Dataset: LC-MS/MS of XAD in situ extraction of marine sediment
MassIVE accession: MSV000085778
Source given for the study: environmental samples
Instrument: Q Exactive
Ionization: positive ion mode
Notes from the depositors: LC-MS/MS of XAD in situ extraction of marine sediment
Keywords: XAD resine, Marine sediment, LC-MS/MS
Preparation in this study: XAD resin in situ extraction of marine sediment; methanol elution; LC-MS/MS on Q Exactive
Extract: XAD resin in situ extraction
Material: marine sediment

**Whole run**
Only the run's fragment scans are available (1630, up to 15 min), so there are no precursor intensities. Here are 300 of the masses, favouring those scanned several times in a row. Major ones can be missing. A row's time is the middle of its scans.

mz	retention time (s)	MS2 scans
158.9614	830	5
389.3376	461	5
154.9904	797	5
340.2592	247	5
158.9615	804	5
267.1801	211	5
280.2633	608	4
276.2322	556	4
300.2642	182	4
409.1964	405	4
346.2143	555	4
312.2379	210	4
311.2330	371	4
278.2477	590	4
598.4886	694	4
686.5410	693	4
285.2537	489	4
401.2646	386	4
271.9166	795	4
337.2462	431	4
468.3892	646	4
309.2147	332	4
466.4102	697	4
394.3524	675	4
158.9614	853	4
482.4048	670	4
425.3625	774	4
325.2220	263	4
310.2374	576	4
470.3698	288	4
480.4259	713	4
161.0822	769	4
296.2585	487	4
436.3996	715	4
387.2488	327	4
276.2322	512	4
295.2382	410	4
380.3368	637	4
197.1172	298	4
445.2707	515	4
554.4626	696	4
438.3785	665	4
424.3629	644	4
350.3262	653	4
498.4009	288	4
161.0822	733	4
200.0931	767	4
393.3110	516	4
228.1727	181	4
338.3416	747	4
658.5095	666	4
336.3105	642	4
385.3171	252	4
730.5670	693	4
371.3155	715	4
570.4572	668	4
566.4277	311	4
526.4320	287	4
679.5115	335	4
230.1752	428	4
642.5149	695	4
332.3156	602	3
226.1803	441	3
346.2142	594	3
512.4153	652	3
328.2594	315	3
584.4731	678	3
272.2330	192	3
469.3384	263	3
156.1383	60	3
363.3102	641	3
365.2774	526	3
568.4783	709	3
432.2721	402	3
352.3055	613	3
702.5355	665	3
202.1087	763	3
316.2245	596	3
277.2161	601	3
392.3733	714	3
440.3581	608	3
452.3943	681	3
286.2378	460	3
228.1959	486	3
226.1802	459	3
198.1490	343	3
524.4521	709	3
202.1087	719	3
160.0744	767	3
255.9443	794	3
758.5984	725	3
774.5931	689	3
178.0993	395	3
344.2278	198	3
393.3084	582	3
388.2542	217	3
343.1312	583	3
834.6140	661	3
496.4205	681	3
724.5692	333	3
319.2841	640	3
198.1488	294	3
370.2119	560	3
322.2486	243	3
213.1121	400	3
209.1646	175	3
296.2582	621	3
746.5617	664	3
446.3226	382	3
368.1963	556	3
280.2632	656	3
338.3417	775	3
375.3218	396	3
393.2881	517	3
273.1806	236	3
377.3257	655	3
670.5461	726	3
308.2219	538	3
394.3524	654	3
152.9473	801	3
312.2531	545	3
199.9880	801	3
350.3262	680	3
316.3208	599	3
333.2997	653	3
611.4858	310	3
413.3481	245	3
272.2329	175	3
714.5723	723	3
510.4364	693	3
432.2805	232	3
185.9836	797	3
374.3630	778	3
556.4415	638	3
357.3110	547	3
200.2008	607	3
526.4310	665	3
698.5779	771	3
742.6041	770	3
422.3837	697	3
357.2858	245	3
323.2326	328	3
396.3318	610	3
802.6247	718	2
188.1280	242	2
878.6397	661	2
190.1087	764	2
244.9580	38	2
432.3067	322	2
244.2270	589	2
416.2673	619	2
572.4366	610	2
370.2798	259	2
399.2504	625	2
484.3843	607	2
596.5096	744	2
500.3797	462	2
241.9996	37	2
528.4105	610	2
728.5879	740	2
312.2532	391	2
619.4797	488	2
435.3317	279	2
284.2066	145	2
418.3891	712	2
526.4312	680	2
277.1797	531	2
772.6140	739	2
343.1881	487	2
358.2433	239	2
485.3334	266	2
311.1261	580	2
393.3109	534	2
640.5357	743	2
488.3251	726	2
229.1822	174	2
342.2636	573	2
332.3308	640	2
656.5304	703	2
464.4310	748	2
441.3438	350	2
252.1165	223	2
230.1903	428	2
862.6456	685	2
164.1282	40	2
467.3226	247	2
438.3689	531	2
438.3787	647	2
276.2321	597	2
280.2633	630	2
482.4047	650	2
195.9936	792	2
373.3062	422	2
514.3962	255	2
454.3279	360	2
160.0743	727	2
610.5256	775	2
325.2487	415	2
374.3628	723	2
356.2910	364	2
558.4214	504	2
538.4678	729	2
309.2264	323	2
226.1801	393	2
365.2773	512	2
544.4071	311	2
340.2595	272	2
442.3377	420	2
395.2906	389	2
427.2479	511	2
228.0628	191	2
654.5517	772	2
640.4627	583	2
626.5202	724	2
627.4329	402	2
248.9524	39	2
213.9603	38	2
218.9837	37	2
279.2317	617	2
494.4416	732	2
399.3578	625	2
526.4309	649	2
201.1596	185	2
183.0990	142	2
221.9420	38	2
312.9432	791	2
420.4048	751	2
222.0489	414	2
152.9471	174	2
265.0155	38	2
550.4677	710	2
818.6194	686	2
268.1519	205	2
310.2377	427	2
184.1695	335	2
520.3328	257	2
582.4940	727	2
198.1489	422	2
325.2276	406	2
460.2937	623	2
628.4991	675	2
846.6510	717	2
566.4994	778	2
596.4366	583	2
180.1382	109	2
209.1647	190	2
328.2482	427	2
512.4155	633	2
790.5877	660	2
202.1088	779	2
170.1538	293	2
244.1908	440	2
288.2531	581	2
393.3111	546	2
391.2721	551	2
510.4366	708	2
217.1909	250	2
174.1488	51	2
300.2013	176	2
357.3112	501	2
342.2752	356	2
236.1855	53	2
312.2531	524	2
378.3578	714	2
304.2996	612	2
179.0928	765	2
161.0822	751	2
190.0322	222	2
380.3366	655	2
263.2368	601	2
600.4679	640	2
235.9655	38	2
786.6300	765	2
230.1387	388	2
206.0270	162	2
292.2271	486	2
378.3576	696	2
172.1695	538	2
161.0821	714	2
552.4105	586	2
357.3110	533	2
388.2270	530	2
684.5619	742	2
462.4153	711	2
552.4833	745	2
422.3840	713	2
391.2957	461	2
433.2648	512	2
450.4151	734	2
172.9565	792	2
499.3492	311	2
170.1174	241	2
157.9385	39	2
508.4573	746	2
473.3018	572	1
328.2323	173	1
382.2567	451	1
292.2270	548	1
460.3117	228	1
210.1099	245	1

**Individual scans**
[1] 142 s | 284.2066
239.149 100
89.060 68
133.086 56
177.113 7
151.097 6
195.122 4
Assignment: Tentatively 3,6,9,12,15-Pentaoxaheptadecan-1-ol, CCOCCOCCOCCOCCOCCO (C12H26O6, [M+NH4]+). Likely class: Organooxygen compounds.
Annotated peaks: 89.060 C4H9O2+ | 133.086 C6H13O3+ | 151.097 C6H15O4+ (C6H15NO2 lost) | 239.149 C10H23O6+ (C2H7N lost)
Ranked candidates for C12H26O6 [M+NH4]+: 3,6,9,12,15-Pentaoxaheptadecan-1-ol, CCOCCOCCOCCOCCOCCO (55%) | none of these (45%)

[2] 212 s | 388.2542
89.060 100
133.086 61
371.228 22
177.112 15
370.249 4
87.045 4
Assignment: Octaethylene glycol, OCCOCCOCCOCCOCCOCCOCCOCCO or a close isomer (C16H34O9, [M+NH4]+). Likely class: Organooxygen compounds.
Annotated peaks: 89.060 C4H9O2+ | 133.086 C6H13O3+ | 177.112 C8H17O4+ | 371.228 C16H35O9+ (NH3 lost)
Ranked candidates for C16H34O9 [M+NH4]+: Octaethylene glycol, OCCOCCOCCOCCOCCOCCOCCOCCO (45%) | none of these (55%)

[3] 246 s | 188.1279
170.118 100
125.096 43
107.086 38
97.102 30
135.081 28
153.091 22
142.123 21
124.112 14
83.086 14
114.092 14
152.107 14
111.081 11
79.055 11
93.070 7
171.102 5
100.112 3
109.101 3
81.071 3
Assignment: Tentatively 9-amino-9-oxononanoic acid, NC(=O)CCCCCCCC(=O)O (C9H17NO3, [M+H]+).
Annotated peaks: 79.055 C6H7+ | 83.086 C6H11+ (C3H7NO3 lost) | 93.070 C7H9+ | 97.102 C7H13+ (C2H5NO3 lost) | 107.086 C8H11+ | 111.081 C7H11O+ (C2H7NO2 lost) | 114.092 C6H12NO+ (C3H6O2 lost) | 124.112 C8H14N+ (CH2O2 + H2O lost) | 125.096 C8H13O+ (CH5NO2 lost) | 135.081 C9H11O+ (2 H2O + NH3 lost) | 142.123 C8H16NO+ (CH2O2 lost) | 152.107 C9H14NO+ (2 H2O lost) | 153.091 C9H13O2+ (H2O + NH3 lost) | 170.118 C9H16NO2+ (H2O lost) | 171.102 C9H15O3+ (NH3 lost)
Ranked candidates for C9H17NO3 [M+H]+: 9-amino-9-oxononanoic acid, NC(=O)CCCCCCCC(=O)O (53%) | 8-amino-7-oxononanoic acid, CC(N)C(=O)CCCCCC(=O)O (7%) | 8-amino-2-methyl-8-oxooctanoic acid, CC(CCCCCC(N)=O)C(=O)O (5%) | none of these (35%)

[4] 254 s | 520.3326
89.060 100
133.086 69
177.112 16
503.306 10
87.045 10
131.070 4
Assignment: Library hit: undecaethylene glycol; C22H46O12; [M+NH4]+; C(COCCOCCOCCOCCOCCOCCOCCOCCO)OCCOCCO. (Organic oxygen compounds / Organooxygen compounds).
Annotated peaks: 87.045 C4H7O2+ | 89.060 C4H9O2+ (piece *CCOCCO) | 131.070 C6H11O3+ | 133.086 C6H13O3+ (piece *CCOCCOCCO) | 177.112 C8H17O4+ (piece *CCOCCOCCOCCO) | 503.306 C22H47O12+ (NH3 lost)

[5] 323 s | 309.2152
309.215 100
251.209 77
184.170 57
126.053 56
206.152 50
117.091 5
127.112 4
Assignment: Likely carboxymethyl-dimethyl-[3-(octanoylamino)propyl]azanium, CCCCCCCC(=O)NCCC[N+](C)(C)CC(=O)[O-] (C15H30N2O3, [M+Na]+).
Annotated peaks: 117.091 C6H13O2+ (C9H17N2NaO lost) | 126.053 C4H9NNaO2+ (C11H21NO lost) | 127.112 C8H15O+ (piece *C(=O)CCCCCCC) | 184.170 C11H22NO+ (piece *CCCNC(=O)CCCCCCC) | 206.152 C11H21NNaO+ (C4H9NO2 lost) | 251.209 C13H28N2NaO+ (piece *[N+](C)(C)CCCNC(=O)CCCCCCC) | 309.215 C15H30N2NaO3+ (precursor)
Ranked candidates for C15H30N2O3 [M+Na]+: carboxymethyl-dimethyl-[3-(octanoylamino)propyl]azanium, CCCCCCCC(=O)NCCC[N+](C)(C)CC(=O)[O-] (71%) | none of these (29%)

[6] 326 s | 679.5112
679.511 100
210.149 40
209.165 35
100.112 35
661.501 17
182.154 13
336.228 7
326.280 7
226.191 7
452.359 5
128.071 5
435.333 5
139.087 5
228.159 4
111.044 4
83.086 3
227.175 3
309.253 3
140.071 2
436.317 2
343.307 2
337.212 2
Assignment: Tentatively O=C1CCCCC(=O)NCCCCCCNC(=O)CCCCC(=O)NCCCCCCNC(=O)CCCCC(=O)NCCCCCCN1 or a related isomer (C36H66N6O6, [M+H]+). Likely class: Lactams.
Annotated peaks: 83.086 C6H11+ | 100.112 C6H14N+ | 111.044 C6H7O2+ | 128.071 C6H10NO2+ | 139.087 C7H11N2O+ | 140.071 C7H10NO2+ | 182.154 C11H20NO+ | 209.165 C12H21N2O+ | 210.149 C12H20NO2+ | 226.191 C12H24N3O+ | 227.175 C12H23N2O2+ | 228.159 C12H22NO3+ | 337.212 C18H29N2O4+ | 343.307 C18H39N4O2+ | 435.333 C24H43N4O3+ | 452.359 C24H46N5O3+ | 661.501 C36H65N6O5+ (H2O lost) | 679.511 C36H67N6O6+ (precursor)
Ranked candidates for C36H66N6O6 [M+H]+: O=C1CCCCC(=O)NCCCCCCNC(=O)CCCCC(=O)NCCCCCCNC(=O)CCCCC(=O)NCCCCCCN1 (35%) | none of these (65%)

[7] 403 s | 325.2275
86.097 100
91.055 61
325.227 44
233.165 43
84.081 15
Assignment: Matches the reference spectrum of Denatonium. Formula C21H29N2O, ion [M]+, structure CC[N+](CC)(CC(=O)Nc1c(C)cccc1C)Cc1ccccc1.
Annotated peaks: 84.081 C5H10N+ | 86.097 C5H12N+ | 91.055 C7H7+ benzyl/tropylium | 233.165 C14H21N2O+ (C7H8 lost) | 325.227 C21H29N2O+ (precursor)

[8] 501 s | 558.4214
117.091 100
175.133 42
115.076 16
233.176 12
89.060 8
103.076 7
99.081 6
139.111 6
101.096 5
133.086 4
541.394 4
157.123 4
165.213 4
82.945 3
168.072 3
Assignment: Tentatively PPG (9), CC(O)COC(C)COC(C)COC(C)COC(C)COC(C)COC(C)COC(C)COC(C)CO (C27H56O10, [M+NH4]+). Likely class: Organooxygen compounds.
Annotated peaks: 89.060 C4H9O2+ | 99.081 C6H11O+ | 101.096 C6H13O+ | 103.076 C5H11O2+ | 115.076 C6H11O2+ | 117.091 C6H13O2+ | 133.086 C6H13O3+ | 139.111 C9H15O+ | 175.133 C9H19O3+ | 233.176 C12H25O4+
Ranked candidates for C27H56O10 [M+NH4]+: PPG (9), CC(O)COC(C)COC(C)COC(C)COC(C)COC(C)COC(C)COC(C)COC(C)CO (66%) | none of these (34%)

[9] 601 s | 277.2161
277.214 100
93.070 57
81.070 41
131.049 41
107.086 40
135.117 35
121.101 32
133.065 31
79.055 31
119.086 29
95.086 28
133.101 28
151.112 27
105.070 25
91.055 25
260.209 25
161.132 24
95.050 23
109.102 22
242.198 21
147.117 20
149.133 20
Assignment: [M+H]+ of C18H28O2. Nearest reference: FA 18:4; the fit is partial.
Annotated peaks: 79.055 C6H7+ (C12H22O2 lost) | 81.070 C6H9+ (C12H20O2 lost) | 91.055 C7H7+ (C11H22O2 lost) | 93.070 C7H9+ (C11H20O2 lost) | 95.050 C6H7O+ (C12H22O lost) | 95.086 C7H11+ (C11H18O2 lost) | 105.070 C8H9+ (C10H20O2 lost) | 107.086 C8H11+ (C10H18O2 lost) | 109.102 C8H13+ (C10H16O2 lost) | 119.086 C9H11+ (C9H18O2 lost) | 121.101 C9H13+ (C9H16O2 lost) | 133.101 C10H13+ (C8H16O2 lost) | 135.117 C10H15+ (C8H14O2 lost) | 147.117 C11H15+ (C7H14O2 lost) | 149.133 C11H17+ (C7H12O2 lost) | 151.112 C10H15O+ (C8H14O lost) | 161.132 C12H17+ (C6H12O2 lost) | 277.214 C18H29O2+ (precursor)

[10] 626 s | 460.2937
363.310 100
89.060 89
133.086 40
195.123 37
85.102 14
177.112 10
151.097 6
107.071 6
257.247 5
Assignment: [M+NH4]+ of C20H42O8S; probably CCCCCCCCCCCCOCCOCCOCCOCCOS(=O)(=O)O or a near isomer. Likely class: Organic sulfuric acids and derivatives.
Annotated peaks: 85.102 C6H13+ | 89.060 C4H9O2+ | 107.071 C4H11O3+ | 133.086 C6H13O3+ | 151.097 C6H15O4+ | 177.112 C8H17O4+ | 195.123 C8H19O5+ | 257.247 C16H33O2+ | 363.310 C20H43O5+ (H3NO3S lost)

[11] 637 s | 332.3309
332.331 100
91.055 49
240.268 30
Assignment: Benzyl-dimethyl-tetradecylammonium, CCCCCCCCCCCCCC[N+](C)(C)Cc1ccccc1 or a close isomer (C23H42N, [M]+). Likely class: Benzene and substituted derivatives.
Annotated peaks: 91.055 C7H7+ | 240.268 C16H34N+ (C7H8 lost) | 332.331 C23H42N+ (precursor)

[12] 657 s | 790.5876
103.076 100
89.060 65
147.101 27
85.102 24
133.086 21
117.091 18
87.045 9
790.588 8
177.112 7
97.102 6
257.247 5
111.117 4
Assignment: Tentatively CCCCCCCCCCCCCOCCOCCOCCOCCOCCOCCOCCOCCOCCOCCOCCOCCOCCO or a related isomer (C39H80O14, [M+NH4]+).
Annotated peaks: 85.102 C6H13+ | 87.045 C4H7O2+ | 89.060 C4H9O2+ | 97.102 C7H13+ | 103.076 C5H11O2+ | 117.091 C6H13O2+ | 133.086 C6H13O3+ | 147.101 C7H15O3+ | 177.112 C8H17O4+ | 257.247 C16H33O2+ | 790.588 C39H84NO14+ (precursor)
Ranked candidates for C39H80O14 [M+NH4]+: CCCCCCCCCCCCCOCCOCCOCCOCCOCCOCCOCCOCCOCCOCCOCCOCCOCCO (10%) | none of these (90%)

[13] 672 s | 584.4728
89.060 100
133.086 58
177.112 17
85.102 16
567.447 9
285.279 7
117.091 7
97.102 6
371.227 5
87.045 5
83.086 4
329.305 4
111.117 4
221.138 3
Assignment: Tentatively CCCCCCCCCCCCCCOCCOCCOCCOCCOCCOCCOCCOCCO or a related isomer (C30H62O9, [M+NH4]+). Likely class: Organooxygen compounds.
Annotated peaks: 83.086 C6H11+ | 85.102 C6H13+ | 87.045 C4H7O2+ | 89.060 C4H9O2+ | 97.102 C7H13+ | 117.091 C6H13O2+ | 133.086 C6H13O3+ | 177.112 C8H17O4+ | 285.279 C18H37O2+ | 371.227 C16H35O9+ | 567.447 C30H63O9+ (NH3 lost)

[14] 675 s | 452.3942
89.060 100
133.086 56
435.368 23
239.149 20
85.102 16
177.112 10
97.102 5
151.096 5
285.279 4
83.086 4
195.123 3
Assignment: Tentatively CCCCCCCCCCCCCCOCCOCCOCCOCCOCCO or a related isomer (C24H50O6, [M+NH4]+). Likely class: Organooxygen compounds.
Annotated peaks: 85.102 C6H13+ | 97.102 C7H13+ | 151.096 C6H15O4+ | 239.149 C10H23O6+ | 435.368 C24H51O6+ (NH3 lost)

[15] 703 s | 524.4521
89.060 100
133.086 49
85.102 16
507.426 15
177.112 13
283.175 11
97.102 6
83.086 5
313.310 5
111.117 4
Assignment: Tentatively CCCCCCCCCCCCCCCCOCCOCCOCCOCCOCCOCCO or a related isomer (C28H58O7, [M+NH4]+). Likely class: Organooxygen compounds.
Annotated peaks: 83.086 C6H11+ | 85.102 C6H13+ | 97.102 C7H13+ | 283.175 C12H27O7+ | 507.426 C28H59O7+ (NH3 lost)

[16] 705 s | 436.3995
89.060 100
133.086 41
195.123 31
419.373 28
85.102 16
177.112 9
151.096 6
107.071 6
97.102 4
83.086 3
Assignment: [M+NH4]+ of C24H50O5; probably 2-[2-[2-(2-hexadecoxyethoxy)ethoxy]ethoxy]ethanol, CCCCCCCCCCCCCCCCOCCOCCOCCOCCO or a near isomer. Likely class: Organooxygen compounds.
Annotated peaks: 85.102 C6H13+ | 97.102 C7H13+ | 107.071 C4H11O3+ | 151.096 C6H15O4+ | 195.123 C8H19O5+ | 419.373 C24H51O5+ (NH3 lost)

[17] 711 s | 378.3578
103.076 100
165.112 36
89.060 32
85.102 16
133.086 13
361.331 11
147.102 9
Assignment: Tentatively 1-[2-[2-(2-methoxyethoxy)ethoxy]ethoxy]tetradecane, CCCCCCCCCCCCCCOCCOCCOCCOC or a related isomer (C21H44O4, [M+NH4]+). Likely class: Organooxygen compounds.
Annotated peaks: 85.102 C6H13+ | 103.076 C5H11O2+ | 147.102 C7H15O3+ | 165.112 C7H17O4+ | 361.331 C21H45O4+ (NH3 lost)

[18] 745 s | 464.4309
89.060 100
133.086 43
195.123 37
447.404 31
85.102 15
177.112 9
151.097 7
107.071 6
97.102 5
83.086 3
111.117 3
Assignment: Tentatively 2-[2-[2-(2-octadecoxyethoxy)ethoxy]ethoxy]ethanol, CCCCCCCCCCCCCCCCCCOCCOCCOCCOCCO or a related isomer (C26H54O5, [M+NH4]+). Likely class: Organooxygen compounds.
Annotated peaks: 85.102 C6H13+ | 97.102 C7H13+ | 107.071 C4H11O3+ | 151.097 C6H15O4+ | 195.123 C8H19O5+ | 447.404 C26H55O5+ (NH3 lost)

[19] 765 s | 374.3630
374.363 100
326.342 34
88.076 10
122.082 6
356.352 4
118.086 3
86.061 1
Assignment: Tentatively N,N-bis(2-hydroxyethyl)octadecan-1-amine oxide, CCCCCCCCCCCCCCCCCC[N+]([O-])(CCO)CCO or a related isomer (C22H47NO3, [M+H]+). Likely class: Organonitrogen compounds.
Annotated peaks: 88.076 C4H10NO+ | 118.086 C5H12NO2+ | 122.082 C4H12NO3+ | 326.342 C21H44NO+ (CH4O2 lost) | 356.352 C22H46NO2+ (H2O lost) | 374.363 C22H48NO3+ (precursor)

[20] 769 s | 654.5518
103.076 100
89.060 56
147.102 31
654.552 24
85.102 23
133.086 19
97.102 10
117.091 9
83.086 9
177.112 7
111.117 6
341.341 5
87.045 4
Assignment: Tentatively CCCCCCCCCCCCCCCCCCOCCOCCOCCOCCOCCOCCOCCOCCOC or a related isomer (C35H72O9, [M+NH4]+). Likely class: Organooxygen compounds.
Annotated peaks: 83.086 C6H11+ | 85.102 C6H13+ | 97.102 C7H13+ | 103.076 C5H11O2+ | 111.117 C8H15+ | 117.091 C6H13O2+ | 147.102 C7H15O3+ | 341.341 C22H45O2+ | 654.552 C35H76NO9+ (precursor)
Ranked candidates for C35H72O9 [M+NH4]+: CCCCCCCCCCCCCCCCCCOCCOCCOCCOCCOCCOCCOCCOCCOC (39%) | none of these (61%)

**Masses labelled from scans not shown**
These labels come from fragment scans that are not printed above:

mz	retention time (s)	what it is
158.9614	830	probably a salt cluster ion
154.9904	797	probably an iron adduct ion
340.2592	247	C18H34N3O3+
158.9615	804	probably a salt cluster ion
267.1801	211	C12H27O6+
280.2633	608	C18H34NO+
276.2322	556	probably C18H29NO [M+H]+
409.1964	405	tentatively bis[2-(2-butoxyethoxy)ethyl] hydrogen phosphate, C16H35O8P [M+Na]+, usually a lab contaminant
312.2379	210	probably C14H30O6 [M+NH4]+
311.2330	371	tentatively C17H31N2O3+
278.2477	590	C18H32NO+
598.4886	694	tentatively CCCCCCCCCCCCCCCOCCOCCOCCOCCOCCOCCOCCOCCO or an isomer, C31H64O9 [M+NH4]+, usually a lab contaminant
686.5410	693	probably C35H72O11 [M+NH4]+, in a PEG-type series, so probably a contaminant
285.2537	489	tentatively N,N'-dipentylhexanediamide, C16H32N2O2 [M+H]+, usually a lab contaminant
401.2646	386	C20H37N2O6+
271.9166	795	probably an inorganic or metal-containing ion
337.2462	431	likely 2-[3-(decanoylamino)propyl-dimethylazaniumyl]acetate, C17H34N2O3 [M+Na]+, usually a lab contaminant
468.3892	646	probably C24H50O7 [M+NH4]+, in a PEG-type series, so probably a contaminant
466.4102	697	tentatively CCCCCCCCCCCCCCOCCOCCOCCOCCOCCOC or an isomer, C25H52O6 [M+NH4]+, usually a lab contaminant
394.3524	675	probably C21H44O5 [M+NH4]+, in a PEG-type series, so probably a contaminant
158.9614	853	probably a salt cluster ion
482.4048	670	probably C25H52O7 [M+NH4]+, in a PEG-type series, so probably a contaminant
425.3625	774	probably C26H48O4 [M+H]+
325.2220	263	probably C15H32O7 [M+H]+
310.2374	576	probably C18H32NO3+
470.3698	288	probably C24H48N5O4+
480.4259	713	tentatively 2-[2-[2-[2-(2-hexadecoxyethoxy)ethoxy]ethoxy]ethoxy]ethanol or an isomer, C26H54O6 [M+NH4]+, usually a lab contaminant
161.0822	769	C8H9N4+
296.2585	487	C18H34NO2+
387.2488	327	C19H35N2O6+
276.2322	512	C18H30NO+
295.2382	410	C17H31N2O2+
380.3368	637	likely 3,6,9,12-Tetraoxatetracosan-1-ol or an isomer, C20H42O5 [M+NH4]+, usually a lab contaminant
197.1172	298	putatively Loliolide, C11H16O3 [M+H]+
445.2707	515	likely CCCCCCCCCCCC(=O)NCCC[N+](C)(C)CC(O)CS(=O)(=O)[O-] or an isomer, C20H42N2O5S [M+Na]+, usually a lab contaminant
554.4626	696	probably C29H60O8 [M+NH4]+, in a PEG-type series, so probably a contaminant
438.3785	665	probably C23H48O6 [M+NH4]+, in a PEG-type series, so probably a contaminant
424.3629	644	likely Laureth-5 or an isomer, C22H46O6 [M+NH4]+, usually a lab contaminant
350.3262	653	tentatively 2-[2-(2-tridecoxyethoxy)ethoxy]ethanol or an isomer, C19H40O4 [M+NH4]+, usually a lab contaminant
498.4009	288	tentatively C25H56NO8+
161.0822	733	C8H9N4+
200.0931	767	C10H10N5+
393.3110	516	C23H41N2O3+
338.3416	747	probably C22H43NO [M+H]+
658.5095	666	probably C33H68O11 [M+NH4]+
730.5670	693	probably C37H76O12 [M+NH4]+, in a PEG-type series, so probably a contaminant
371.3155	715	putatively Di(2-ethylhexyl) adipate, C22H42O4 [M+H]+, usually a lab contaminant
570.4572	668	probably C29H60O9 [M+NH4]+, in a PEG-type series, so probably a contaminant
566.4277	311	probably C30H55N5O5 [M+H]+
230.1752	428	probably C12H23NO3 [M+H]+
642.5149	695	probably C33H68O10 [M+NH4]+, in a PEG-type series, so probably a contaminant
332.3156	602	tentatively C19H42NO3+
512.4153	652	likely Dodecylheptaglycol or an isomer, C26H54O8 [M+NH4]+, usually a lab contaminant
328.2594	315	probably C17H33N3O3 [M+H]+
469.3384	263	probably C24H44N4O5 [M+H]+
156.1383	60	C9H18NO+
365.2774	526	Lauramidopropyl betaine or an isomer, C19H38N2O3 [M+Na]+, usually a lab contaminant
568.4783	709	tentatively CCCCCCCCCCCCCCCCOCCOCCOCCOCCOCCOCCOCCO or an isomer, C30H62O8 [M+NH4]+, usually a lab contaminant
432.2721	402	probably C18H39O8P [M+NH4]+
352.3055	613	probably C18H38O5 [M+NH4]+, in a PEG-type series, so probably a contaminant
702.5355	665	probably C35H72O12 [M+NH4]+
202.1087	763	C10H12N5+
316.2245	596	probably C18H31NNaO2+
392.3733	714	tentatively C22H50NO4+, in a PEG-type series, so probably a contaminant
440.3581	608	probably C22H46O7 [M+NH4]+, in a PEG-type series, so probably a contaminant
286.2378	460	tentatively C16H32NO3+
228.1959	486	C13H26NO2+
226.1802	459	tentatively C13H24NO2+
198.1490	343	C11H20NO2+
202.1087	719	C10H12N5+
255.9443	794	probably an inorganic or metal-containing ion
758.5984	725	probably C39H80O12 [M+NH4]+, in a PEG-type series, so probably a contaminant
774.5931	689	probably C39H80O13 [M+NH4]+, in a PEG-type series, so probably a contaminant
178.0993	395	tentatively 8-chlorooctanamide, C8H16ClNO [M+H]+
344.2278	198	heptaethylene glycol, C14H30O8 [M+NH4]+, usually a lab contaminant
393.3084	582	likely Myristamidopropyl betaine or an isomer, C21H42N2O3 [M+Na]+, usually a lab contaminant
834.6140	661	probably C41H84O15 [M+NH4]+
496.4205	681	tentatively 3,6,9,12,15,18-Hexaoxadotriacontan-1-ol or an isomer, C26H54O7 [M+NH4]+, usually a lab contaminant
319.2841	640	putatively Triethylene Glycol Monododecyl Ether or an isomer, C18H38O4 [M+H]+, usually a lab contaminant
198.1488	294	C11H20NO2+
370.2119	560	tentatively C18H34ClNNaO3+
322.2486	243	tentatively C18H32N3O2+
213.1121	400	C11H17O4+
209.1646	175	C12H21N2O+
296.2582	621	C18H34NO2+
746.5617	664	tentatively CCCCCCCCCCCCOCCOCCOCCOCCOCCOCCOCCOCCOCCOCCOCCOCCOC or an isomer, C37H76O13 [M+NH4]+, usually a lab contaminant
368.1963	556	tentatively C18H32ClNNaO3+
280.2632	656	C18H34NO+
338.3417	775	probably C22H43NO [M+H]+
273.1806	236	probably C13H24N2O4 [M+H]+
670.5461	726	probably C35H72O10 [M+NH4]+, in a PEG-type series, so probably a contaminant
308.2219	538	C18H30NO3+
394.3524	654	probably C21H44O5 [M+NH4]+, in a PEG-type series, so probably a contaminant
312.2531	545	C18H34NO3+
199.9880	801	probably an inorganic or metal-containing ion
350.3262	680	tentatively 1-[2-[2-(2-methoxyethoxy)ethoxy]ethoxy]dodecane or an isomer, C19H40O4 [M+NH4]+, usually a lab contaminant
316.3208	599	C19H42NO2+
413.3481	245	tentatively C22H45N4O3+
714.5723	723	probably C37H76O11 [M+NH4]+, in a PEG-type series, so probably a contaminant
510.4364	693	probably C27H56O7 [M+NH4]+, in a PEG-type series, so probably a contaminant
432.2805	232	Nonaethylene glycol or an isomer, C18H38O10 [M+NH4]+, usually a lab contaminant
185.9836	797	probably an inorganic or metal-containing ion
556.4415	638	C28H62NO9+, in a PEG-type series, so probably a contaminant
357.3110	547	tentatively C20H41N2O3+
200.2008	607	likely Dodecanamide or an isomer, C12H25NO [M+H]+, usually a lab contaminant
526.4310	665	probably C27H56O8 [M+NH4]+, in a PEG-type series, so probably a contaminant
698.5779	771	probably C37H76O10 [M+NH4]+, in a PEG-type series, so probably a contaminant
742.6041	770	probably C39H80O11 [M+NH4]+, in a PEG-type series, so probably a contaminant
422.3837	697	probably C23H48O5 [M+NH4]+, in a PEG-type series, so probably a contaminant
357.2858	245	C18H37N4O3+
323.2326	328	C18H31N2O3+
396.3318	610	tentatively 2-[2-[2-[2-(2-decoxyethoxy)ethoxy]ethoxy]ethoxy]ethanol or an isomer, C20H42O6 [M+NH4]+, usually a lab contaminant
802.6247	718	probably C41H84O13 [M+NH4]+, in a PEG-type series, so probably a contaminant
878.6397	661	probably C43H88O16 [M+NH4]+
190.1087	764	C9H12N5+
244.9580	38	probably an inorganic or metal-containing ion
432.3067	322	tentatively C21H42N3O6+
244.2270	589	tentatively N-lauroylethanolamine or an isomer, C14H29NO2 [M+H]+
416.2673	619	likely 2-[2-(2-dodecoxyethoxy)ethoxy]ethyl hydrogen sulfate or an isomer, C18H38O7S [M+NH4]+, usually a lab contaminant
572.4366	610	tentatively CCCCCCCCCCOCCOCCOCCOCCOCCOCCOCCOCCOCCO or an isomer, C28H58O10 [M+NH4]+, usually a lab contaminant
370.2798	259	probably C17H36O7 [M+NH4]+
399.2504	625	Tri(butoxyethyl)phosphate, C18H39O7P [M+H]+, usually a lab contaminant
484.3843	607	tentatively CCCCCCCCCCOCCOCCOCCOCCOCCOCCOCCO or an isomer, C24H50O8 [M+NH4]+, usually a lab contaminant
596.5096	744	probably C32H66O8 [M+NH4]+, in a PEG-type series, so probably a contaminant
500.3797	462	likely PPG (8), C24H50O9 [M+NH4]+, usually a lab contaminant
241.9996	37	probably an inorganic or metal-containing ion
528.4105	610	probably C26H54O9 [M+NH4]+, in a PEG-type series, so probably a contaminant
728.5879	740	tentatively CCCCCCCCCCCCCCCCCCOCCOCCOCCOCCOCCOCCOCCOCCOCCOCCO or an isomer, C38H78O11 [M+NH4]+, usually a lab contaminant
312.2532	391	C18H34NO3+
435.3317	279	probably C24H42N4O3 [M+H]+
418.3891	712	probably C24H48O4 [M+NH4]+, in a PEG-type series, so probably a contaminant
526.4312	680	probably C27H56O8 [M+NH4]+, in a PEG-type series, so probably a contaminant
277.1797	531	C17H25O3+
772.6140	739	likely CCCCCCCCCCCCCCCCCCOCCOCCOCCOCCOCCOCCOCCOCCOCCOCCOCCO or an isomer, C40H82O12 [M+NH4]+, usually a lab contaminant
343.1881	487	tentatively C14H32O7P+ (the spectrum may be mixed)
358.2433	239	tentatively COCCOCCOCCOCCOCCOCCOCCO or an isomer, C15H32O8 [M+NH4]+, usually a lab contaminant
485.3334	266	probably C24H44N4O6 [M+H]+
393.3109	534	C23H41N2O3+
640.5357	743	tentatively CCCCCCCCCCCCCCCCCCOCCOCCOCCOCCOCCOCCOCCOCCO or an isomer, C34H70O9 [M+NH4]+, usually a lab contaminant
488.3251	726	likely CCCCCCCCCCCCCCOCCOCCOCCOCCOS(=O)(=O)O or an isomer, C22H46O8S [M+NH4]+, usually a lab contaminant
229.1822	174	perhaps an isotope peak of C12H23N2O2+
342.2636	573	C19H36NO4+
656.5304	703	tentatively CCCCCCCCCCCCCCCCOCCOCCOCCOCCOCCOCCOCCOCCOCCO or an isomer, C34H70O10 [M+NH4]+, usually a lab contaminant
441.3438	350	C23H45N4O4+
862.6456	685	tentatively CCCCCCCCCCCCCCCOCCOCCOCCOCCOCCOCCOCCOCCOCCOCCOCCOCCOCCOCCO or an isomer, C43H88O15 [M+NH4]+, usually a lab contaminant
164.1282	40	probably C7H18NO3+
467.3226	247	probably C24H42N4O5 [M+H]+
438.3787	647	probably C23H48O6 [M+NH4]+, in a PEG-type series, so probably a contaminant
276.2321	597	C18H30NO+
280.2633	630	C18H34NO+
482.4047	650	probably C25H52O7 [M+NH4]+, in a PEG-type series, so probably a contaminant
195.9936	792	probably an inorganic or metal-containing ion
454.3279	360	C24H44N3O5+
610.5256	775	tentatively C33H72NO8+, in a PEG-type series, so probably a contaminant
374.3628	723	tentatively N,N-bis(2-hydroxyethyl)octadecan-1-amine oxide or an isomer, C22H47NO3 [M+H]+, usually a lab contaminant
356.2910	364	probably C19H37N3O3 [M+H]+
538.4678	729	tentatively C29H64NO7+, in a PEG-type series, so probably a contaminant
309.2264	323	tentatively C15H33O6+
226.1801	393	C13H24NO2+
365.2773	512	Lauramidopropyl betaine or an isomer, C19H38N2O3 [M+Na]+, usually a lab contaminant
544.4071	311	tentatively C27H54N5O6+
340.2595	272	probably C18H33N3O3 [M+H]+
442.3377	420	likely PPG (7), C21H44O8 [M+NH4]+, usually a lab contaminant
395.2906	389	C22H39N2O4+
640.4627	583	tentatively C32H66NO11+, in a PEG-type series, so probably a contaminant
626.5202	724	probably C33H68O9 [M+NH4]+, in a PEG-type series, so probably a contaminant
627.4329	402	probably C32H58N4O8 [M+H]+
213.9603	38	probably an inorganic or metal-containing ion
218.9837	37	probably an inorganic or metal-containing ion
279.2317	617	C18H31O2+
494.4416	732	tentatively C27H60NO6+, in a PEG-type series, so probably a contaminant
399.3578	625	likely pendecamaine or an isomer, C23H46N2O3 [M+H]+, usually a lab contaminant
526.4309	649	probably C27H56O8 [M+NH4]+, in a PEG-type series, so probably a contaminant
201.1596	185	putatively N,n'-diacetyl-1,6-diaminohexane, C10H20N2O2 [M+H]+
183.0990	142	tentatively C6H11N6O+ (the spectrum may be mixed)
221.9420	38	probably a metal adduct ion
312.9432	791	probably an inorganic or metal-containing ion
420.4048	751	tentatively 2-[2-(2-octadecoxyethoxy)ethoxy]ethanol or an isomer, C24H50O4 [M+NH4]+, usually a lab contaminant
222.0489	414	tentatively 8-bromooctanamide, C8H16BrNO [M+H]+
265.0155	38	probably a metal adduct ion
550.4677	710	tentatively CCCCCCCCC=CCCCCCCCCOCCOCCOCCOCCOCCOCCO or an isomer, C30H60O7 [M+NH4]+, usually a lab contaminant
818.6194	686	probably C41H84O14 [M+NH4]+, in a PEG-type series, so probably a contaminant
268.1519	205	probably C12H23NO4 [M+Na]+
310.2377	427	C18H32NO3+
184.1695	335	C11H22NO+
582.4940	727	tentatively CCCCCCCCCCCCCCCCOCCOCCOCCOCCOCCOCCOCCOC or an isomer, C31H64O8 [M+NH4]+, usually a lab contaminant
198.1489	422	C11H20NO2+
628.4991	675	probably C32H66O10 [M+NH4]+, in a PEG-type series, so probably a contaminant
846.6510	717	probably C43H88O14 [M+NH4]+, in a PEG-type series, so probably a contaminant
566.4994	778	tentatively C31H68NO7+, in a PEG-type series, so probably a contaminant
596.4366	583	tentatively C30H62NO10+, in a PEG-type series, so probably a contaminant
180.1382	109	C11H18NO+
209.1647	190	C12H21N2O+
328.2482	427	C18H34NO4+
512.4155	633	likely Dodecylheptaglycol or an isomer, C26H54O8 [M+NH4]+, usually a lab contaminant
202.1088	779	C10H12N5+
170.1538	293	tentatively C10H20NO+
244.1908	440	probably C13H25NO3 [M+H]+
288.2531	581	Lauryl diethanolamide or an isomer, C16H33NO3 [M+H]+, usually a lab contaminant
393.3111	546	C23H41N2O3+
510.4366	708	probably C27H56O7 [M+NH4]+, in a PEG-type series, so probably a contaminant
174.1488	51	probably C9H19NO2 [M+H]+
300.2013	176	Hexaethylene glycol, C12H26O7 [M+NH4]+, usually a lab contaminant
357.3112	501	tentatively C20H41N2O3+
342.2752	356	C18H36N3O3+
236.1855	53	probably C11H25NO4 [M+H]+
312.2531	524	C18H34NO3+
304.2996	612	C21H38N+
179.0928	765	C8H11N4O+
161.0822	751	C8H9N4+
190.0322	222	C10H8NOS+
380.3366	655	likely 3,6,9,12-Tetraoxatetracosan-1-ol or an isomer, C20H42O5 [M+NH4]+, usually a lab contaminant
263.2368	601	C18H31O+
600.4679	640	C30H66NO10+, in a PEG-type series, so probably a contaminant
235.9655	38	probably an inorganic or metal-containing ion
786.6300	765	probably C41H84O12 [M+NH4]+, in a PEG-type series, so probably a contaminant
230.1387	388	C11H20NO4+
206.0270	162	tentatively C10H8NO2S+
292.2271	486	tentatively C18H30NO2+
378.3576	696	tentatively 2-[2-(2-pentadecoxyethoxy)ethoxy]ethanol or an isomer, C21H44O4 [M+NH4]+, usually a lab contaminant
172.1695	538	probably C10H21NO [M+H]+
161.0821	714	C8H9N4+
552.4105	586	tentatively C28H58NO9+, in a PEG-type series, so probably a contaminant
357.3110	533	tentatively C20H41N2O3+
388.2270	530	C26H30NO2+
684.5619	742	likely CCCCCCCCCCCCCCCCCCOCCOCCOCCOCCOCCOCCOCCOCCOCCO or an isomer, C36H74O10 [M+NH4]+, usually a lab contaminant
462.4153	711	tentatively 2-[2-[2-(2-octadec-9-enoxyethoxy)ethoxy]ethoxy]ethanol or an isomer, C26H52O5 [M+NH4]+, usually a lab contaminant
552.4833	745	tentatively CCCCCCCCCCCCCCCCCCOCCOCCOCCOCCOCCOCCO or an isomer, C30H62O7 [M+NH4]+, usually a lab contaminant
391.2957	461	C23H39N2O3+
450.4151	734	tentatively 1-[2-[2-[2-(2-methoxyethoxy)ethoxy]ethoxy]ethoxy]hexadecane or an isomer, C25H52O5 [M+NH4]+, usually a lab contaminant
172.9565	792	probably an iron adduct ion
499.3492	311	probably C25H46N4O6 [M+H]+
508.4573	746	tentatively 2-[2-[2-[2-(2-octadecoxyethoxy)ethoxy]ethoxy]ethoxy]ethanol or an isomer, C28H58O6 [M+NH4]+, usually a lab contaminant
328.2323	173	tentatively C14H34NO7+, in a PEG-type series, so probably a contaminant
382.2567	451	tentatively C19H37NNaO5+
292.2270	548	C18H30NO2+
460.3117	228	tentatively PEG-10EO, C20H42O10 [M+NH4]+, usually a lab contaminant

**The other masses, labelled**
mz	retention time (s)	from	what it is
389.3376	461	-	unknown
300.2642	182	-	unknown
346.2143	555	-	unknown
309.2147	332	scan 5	likely carboxymethyl-dimethyl-[3-(octanoylamino)propyl]azanium, C15H30N2O3 [M+Na]+, usually a lab contaminant
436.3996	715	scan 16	likely 2-[2-[2-(2-hexadecoxyethoxy)ethoxy]ethoxy]ethanol or an isomer, C24H50O5 [M+NH4]+, usually a lab contaminant
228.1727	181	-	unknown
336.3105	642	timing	probably [M+NH4]+ of the molecule that gives 319.2841 (putatively Triethylene Glycol Monododecyl Ether or an isomer), usually a lab contaminant
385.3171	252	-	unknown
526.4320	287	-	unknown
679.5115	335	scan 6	tentatively O=C1CCCCC(=O)NCCCCCCNC(=O)CCCCC(=O)NCCCCCCNC(=O)CCCCC(=O)NCCCCCCN1 or an isomer, C36H66N6O6 [M+H]+, usually a lab contaminant
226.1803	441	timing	probably [M+H-H2O]+ of the molecule that gives 244.1908 (C13H25NO3)
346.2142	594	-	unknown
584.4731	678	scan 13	tentatively CCCCCCCCCCCCCCOCCOCCOCCOCCOCCOCCOCCOCCO or an isomer, C30H62O9 [M+NH4]+, usually a lab contaminant
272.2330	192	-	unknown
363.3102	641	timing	probably [M+H]+ of the molecule that gives 380.3368 (likely 3,6,9,12-Tetraoxatetracosan-1-ol or an isomer), usually a lab contaminant
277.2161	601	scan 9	tentatively FA 18:4 or an isomer, C18H28O2 [M+H]+
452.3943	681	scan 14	tentatively CCCCCCCCCCCCCCOCCOCCOCCOCCOCCO or an isomer, C24H50O6 [M+NH4]+, usually a lab contaminant
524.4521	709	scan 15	tentatively CCCCCCCCCCCCCCCCOCCOCCOCCOCCOCCOCCO or an isomer, C28H58O7 [M+NH4]+, usually a lab contaminant
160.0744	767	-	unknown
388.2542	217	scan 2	Octaethylene glycol or an isomer, C16H34O9 [M+NH4]+, usually a lab contaminant
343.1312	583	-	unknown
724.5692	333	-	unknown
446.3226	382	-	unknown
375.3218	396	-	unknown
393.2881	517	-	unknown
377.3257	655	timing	probably [M+H]+ of the molecule that gives 394.3524 (C21H44O5), in a PEG-type series, so probably a contaminant
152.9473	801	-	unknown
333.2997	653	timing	probably [M+H]+ of the molecule that gives 350.3262 (tentatively 2-[2-(2-tridecoxyethoxy)ethoxy]ethanol or an isomer), usually a lab contaminant
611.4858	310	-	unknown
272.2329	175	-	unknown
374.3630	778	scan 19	tentatively N,N-bis(2-hydroxyethyl)octadecan-1-amine oxide or an isomer, C22H47NO3 [M+H]+, usually a lab contaminant
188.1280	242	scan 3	tentatively 9-amino-9-oxononanoic acid, C9H17NO3 [M+H]+
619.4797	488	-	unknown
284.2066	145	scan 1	tentatively 3,6,9,12,15-Pentaoxaheptadecan-1-ol, C12H26O6 [M+NH4]+, usually a lab contaminant
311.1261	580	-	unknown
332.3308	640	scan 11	Benzyl-dimethyl-tetradecylammonium or an isomer, C23H42N [M]+, usually a lab contaminant
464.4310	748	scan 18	tentatively 2-[2-[2-(2-octadecoxyethoxy)ethoxy]ethoxy]ethanol or an isomer, C26H54O5 [M+NH4]+, usually a lab contaminant
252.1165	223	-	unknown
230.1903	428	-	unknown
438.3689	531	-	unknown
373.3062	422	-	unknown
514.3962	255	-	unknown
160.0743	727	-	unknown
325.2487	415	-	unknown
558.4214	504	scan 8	tentatively PPG (9), C27H56O10 [M+NH4]+, usually a lab contaminant
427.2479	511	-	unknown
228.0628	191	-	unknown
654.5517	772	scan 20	tentatively CCCCCCCCCCCCCCCCCCOCCOCCOCCOCCOCCOCCOCCOCCOC or an isomer, C35H72O9 [M+NH4]+, usually a lab contaminant
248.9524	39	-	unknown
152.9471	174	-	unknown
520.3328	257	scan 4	putatively undecaethylene glycol, C22H46O12 [M+NH4]+, usually a lab contaminant
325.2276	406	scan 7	putatively Denatonium, C21H29N2O [M]+, usually a lab contaminant
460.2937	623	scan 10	likely CCCCCCCCCCCCOCCOCCOCCOCCOS(=O)(=O)O or an isomer, C20H42O8S [M+NH4]+, usually a lab contaminant
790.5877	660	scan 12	tentatively CCCCCCCCCCCCCOCCOCCOCCOCCOCCOCCOCCOCCOCCOCCOCCOCCOCCO or an isomer, C39H80O14 [M+NH4]+, usually a lab contaminant
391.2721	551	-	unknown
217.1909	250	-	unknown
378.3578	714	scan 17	tentatively 1-[2-[2-(2-methoxyethoxy)ethoxy]ethoxy]tetradecane or an isomer, C21H44O4 [M+NH4]+, usually a lab contaminant
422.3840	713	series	likely a PEG-type polymer or detergent, one of a series 44.026 Da apart in neutral mass
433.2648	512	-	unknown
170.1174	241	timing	probably [M+H-H2O]+ of the molecule that gives 188.1280 (tentatively 9-amino-9-oxononanoic acid)
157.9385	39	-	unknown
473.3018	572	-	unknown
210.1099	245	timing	probably [M+Na]+ of the molecule that gives 188.1280 (tentatively 9-amino-9-oxononanoic acid)

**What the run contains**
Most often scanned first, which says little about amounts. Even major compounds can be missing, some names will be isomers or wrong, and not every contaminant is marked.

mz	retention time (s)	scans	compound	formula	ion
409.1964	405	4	tentatively bis[2-(2-butoxyethoxy)ethyl] hydrogen phosphate, usually a lab contaminant	C16H35O8P	[M+Na]+
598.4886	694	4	tentatively CCCCCCCCCCCCCCCOCCOCCOCCOCCOCCOCCOCCOCCO or an isomer, usually a lab contaminant	C31H64O9	[M+NH4]+
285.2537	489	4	tentatively N,N'-dipentylhexanediamide, usually a lab contaminant	C16H32N2O2	[M+H]+
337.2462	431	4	likely 2-[3-(decanoylamino)propyl-dimethylazaniumyl]acetate, usually a lab contaminant	C17H34N2O3	[M+Na]+
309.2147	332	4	likely carboxymethyl-dimethyl-[3-(octanoylamino)propyl]azanium, usually a lab contaminant	C15H30N2O3	[M+Na]+
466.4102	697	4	tentatively CCCCCCCCCCCCCCOCCOCCOCCOCCOCCOC or an isomer, usually a lab contaminant	C25H52O6	[M+NH4]+
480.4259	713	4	tentatively 2-[2-[2-[2-(2-hexadecoxyethoxy)ethoxy]ethoxy]ethoxy]ethanol or an isomer, usually a lab contaminant	C26H54O6	[M+NH4]+
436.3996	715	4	likely 2-[2-[2-(2-hexadecoxyethoxy)ethoxy]ethoxy]ethanol or an isomer, usually a lab contaminant	C24H50O5	[M+NH4]+
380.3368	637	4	likely 3,6,9,12-Tetraoxatetracosan-1-ol or an isomer, usually a lab contaminant	C20H42O5	[M+NH4]+
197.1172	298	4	putatively Loliolide	C11H16O3	[M+H]+
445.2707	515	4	likely CCCCCCCCCCCC(=O)NCCC[N+](C)(C)CC(O)CS(=O)(=O)[O-] or an isomer, usually a lab contaminant	C20H42N2O5S	[M+Na]+
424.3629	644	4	likely Laureth-5 or an isomer, usually a lab contaminant	C22H46O6	[M+NH4]+
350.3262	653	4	tentatively 2-[2-(2-tridecoxyethoxy)ethoxy]ethanol or an isomer, usually a lab contaminant	C19H40O4	[M+NH4]+
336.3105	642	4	putatively Triethylene Glycol Monododecyl Ether or an isomer, usually a lab contaminant	C18H38O4	probably [M+NH4]+
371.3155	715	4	putatively Di(2-ethylhexyl) adipate, usually a lab contaminant	C22H42O4	[M+H]+
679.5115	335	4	tentatively O=C1CCCCC(=O)NCCCCCCNC(=O)CCCCC(=O)NCCCCCCNC(=O)CCCCC(=O)NCCCCCCN1 or an isomer, usually a lab contaminant	C36H66N6O6	[M+H]+
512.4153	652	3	likely Dodecylheptaglycol or an isomer, usually a lab contaminant	C26H54O8	[M+NH4]+
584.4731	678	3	tentatively CCCCCCCCCCCCCCOCCOCCOCCOCCOCCOCCOCCOCCO or an isomer, usually a lab contaminant	C30H62O9	[M+NH4]+
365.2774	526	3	Lauramidopropyl betaine or an isomer, usually a lab contaminant	C19H38N2O3	[M+Na]+
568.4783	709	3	tentatively CCCCCCCCCCCCCCCCOCCOCCOCCOCCOCCOCCOCCO or an isomer, usually a lab contaminant	C30H62O8	[M+NH4]+
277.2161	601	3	tentatively FA 18:4 or an isomer	C18H28O2	[M+H]+
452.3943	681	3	tentatively CCCCCCCCCCCCCCOCCOCCOCCOCCOCCO or an isomer, usually a lab contaminant	C24H50O6	[M+NH4]+
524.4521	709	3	tentatively CCCCCCCCCCCCCCCCOCCOCCOCCOCCOCCOCCO or an isomer, usually a lab contaminant	C28H58O7	[M+NH4]+
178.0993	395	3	tentatively 8-chlorooctanamide	C8H16ClNO	[M+H]+
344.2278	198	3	heptaethylene glycol, usually a lab contaminant	C14H30O8	[M+NH4]+
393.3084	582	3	likely Myristamidopropyl betaine or an isomer, usually a lab contaminant	C21H42N2O3	[M+Na]+
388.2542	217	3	Octaethylene glycol or an isomer, usually a lab contaminant	C16H34O9	[M+NH4]+
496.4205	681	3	tentatively 3,6,9,12,15,18-Hexaoxadotriacontan-1-ol or an isomer, usually a lab contaminant	C26H54O7	[M+NH4]+
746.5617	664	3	tentatively CCCCCCCCCCCCOCCOCCOCCOCCOCCOCCOCCOCCOCCOCCOCCOCCOC or an isomer, usually a lab contaminant	C37H76O13	[M+NH4]+
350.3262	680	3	tentatively 1-[2-[2-(2-methoxyethoxy)ethoxy]ethoxy]dodecane or an isomer, usually a lab contaminant	C19H40O4	[M+NH4]+
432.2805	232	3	Nonaethylene glycol or an isomer, usually a lab contaminant	C18H38O10	[M+NH4]+
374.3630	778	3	tentatively N,N-bis(2-hydroxyethyl)octadecan-1-amine oxide or an isomer, usually a lab contaminant	C22H47NO3	[M+H]+
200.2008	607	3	likely Dodecanamide or an isomer, usually a lab contaminant	C12H25NO	[M+H]+
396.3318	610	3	tentatively 2-[2-[2-[2-(2-decoxyethoxy)ethoxy]ethoxy]ethoxy]ethanol or an isomer, usually a lab contaminant	C20H42O6	[M+NH4]+
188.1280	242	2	tentatively 9-amino-9-oxononanoic acid	C9H17NO3	[M+H]+
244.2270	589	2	tentatively N-lauroylethanolamine or an isomer	C14H29NO2	[M+H]+
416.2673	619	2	likely 2-[2-(2-dodecoxyethoxy)ethoxy]ethyl hydrogen sulfate or an isomer, usually a lab contaminant	C18H38O7S	[M+NH4]+
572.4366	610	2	tentatively CCCCCCCCCCOCCOCCOCCOCCOCCOCCOCCOCCOCCO or an isomer, usually a lab contaminant	C28H58O10	[M+NH4]+
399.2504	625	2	Tri(butoxyethyl)phosphate, usually a lab contaminant	C18H39O7P	[M+H]+
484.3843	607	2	tentatively CCCCCCCCCCOCCOCCOCCOCCOCCOCCOCCO or an isomer, usually a lab contaminant	C24H50O8	[M+NH4]+
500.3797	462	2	likely PPG (8), usually a lab contaminant	C24H50O9	[M+NH4]+
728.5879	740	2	tentatively CCCCCCCCCCCCCCCCCCOCCOCCOCCOCCOCCOCCOCCOCCOCCOCCO or an isomer, usually a lab contaminant	C38H78O11	[M+NH4]+
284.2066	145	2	tentatively 3,6,9,12,15-Pentaoxaheptadecan-1-ol, usually a lab contaminant	C12H26O6	[M+NH4]+
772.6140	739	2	likely CCCCCCCCCCCCCCCCCCOCCOCCOCCOCCOCCOCCOCCOCCOCCOCCOCCO or an isomer, usually a lab contaminant	C40H82O12	[M+NH4]+
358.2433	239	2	tentatively COCCOCCOCCOCCOCCOCCOCCO or an isomer, usually a lab contaminant	C15H32O8	[M+NH4]+
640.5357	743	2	tentatively CCCCCCCCCCCCCCCCCCOCCOCCOCCOCCOCCOCCOCCOCCO or an isomer, usually a lab contaminant	C34H70O9	[M+NH4]+
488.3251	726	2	likely CCCCCCCCCCCCCCOCCOCCOCCOCCOS(=O)(=O)O or an isomer, usually a lab contaminant	C22H46O8S	[M+NH4]+
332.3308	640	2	Benzyl-dimethyl-tetradecylammonium or an isomer, usually a lab contaminant	C23H42N	[M]+
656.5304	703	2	tentatively CCCCCCCCCCCCCCCCOCCOCCOCCOCCOCCOCCOCCOCCOCCO or an isomer, usually a lab contaminant	C34H70O10	[M+NH4]+
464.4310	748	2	tentatively 2-[2-[2-(2-octadecoxyethoxy)ethoxy]ethoxy]ethanol or an isomer, usually a lab contaminant	C26H54O5	[M+NH4]+
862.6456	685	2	tentatively CCCCCCCCCCCCCCCOCCOCCOCCOCCOCCOCCOCCOCCOCCOCCOCCOCCOCCOCCO or an isomer, usually a lab contaminant	C43H88O15	[M+NH4]+
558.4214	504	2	tentatively PPG (9), usually a lab contaminant	C27H56O10	[M+NH4]+
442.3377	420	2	likely PPG (7), usually a lab contaminant	C21H44O8	[M+NH4]+
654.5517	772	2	tentatively CCCCCCCCCCCCCCCCCCOCCOCCOCCOCCOCCOCCOCCOCCOC or an isomer, usually a lab contaminant	C35H72O9	[M+NH4]+
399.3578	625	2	likely pendecamaine or an isomer, usually a lab contaminant	C23H46N2O3	[M+H]+
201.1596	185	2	putatively N,n'-diacetyl-1,6-diaminohexane	C10H20N2O2	[M+H]+
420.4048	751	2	tentatively 2-[2-(2-octadecoxyethoxy)ethoxy]ethanol or an isomer, usually a lab contaminant	C24H50O4	[M+NH4]+
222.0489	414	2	tentatively 8-bromooctanamide	C8H16BrNO	[M+H]+
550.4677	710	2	tentatively CCCCCCCCC=CCCCCCCCCOCCOCCOCCOCCOCCOCCO or an isomer, usually a lab contaminant	C30H60O7	[M+NH4]+
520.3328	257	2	putatively undecaethylene glycol, usually a lab contaminant	C22H46O12	[M+NH4]+
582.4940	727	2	tentatively CCCCCCCCCCCCCCCCOCCOCCOCCOCCOCCOCCOCCOC or an isomer, usually a lab contaminant	C31H64O8	[M+NH4]+
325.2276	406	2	putatively Denatonium, usually a lab contaminant	C21H29N2O	[M]+
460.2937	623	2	likely CCCCCCCCCCCCOCCOCCOCCOCCOS(=O)(=O)O or an isomer, usually a lab contaminant	C20H42O8S	[M+NH4]+
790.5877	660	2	tentatively CCCCCCCCCCCCCOCCOCCOCCOCCOCCOCCOCCOCCOCCOCCOCCOCCOCCO or an isomer, usually a lab contaminant	C39H80O14	[M+NH4]+
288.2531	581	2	Lauryl diethanolamide or an isomer, usually a lab contaminant	C16H33NO3	[M+H]+
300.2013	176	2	Hexaethylene glycol, usually a lab contaminant	C12H26O7	[M+NH4]+
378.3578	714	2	tentatively 1-[2-[2-(2-methoxyethoxy)ethoxy]ethoxy]tetradecane or an isomer, usually a lab contaminant	C21H44O4	[M+NH4]+
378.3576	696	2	tentatively 2-[2-(2-pentadecoxyethoxy)ethoxy]ethanol or an isomer, usually a lab contaminant	C21H44O4	[M+NH4]+
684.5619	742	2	likely CCCCCCCCCCCCCCCCCCOCCOCCOCCOCCOCCOCCOCCOCCOCCO or an isomer, usually a lab contaminant	C36H74O10	[M+NH4]+
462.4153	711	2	tentatively 2-[2-[2-(2-octadec-9-enoxyethoxy)ethoxy]ethoxy]ethanol or an isomer, usually a lab contaminant	C26H52O5	[M+NH4]+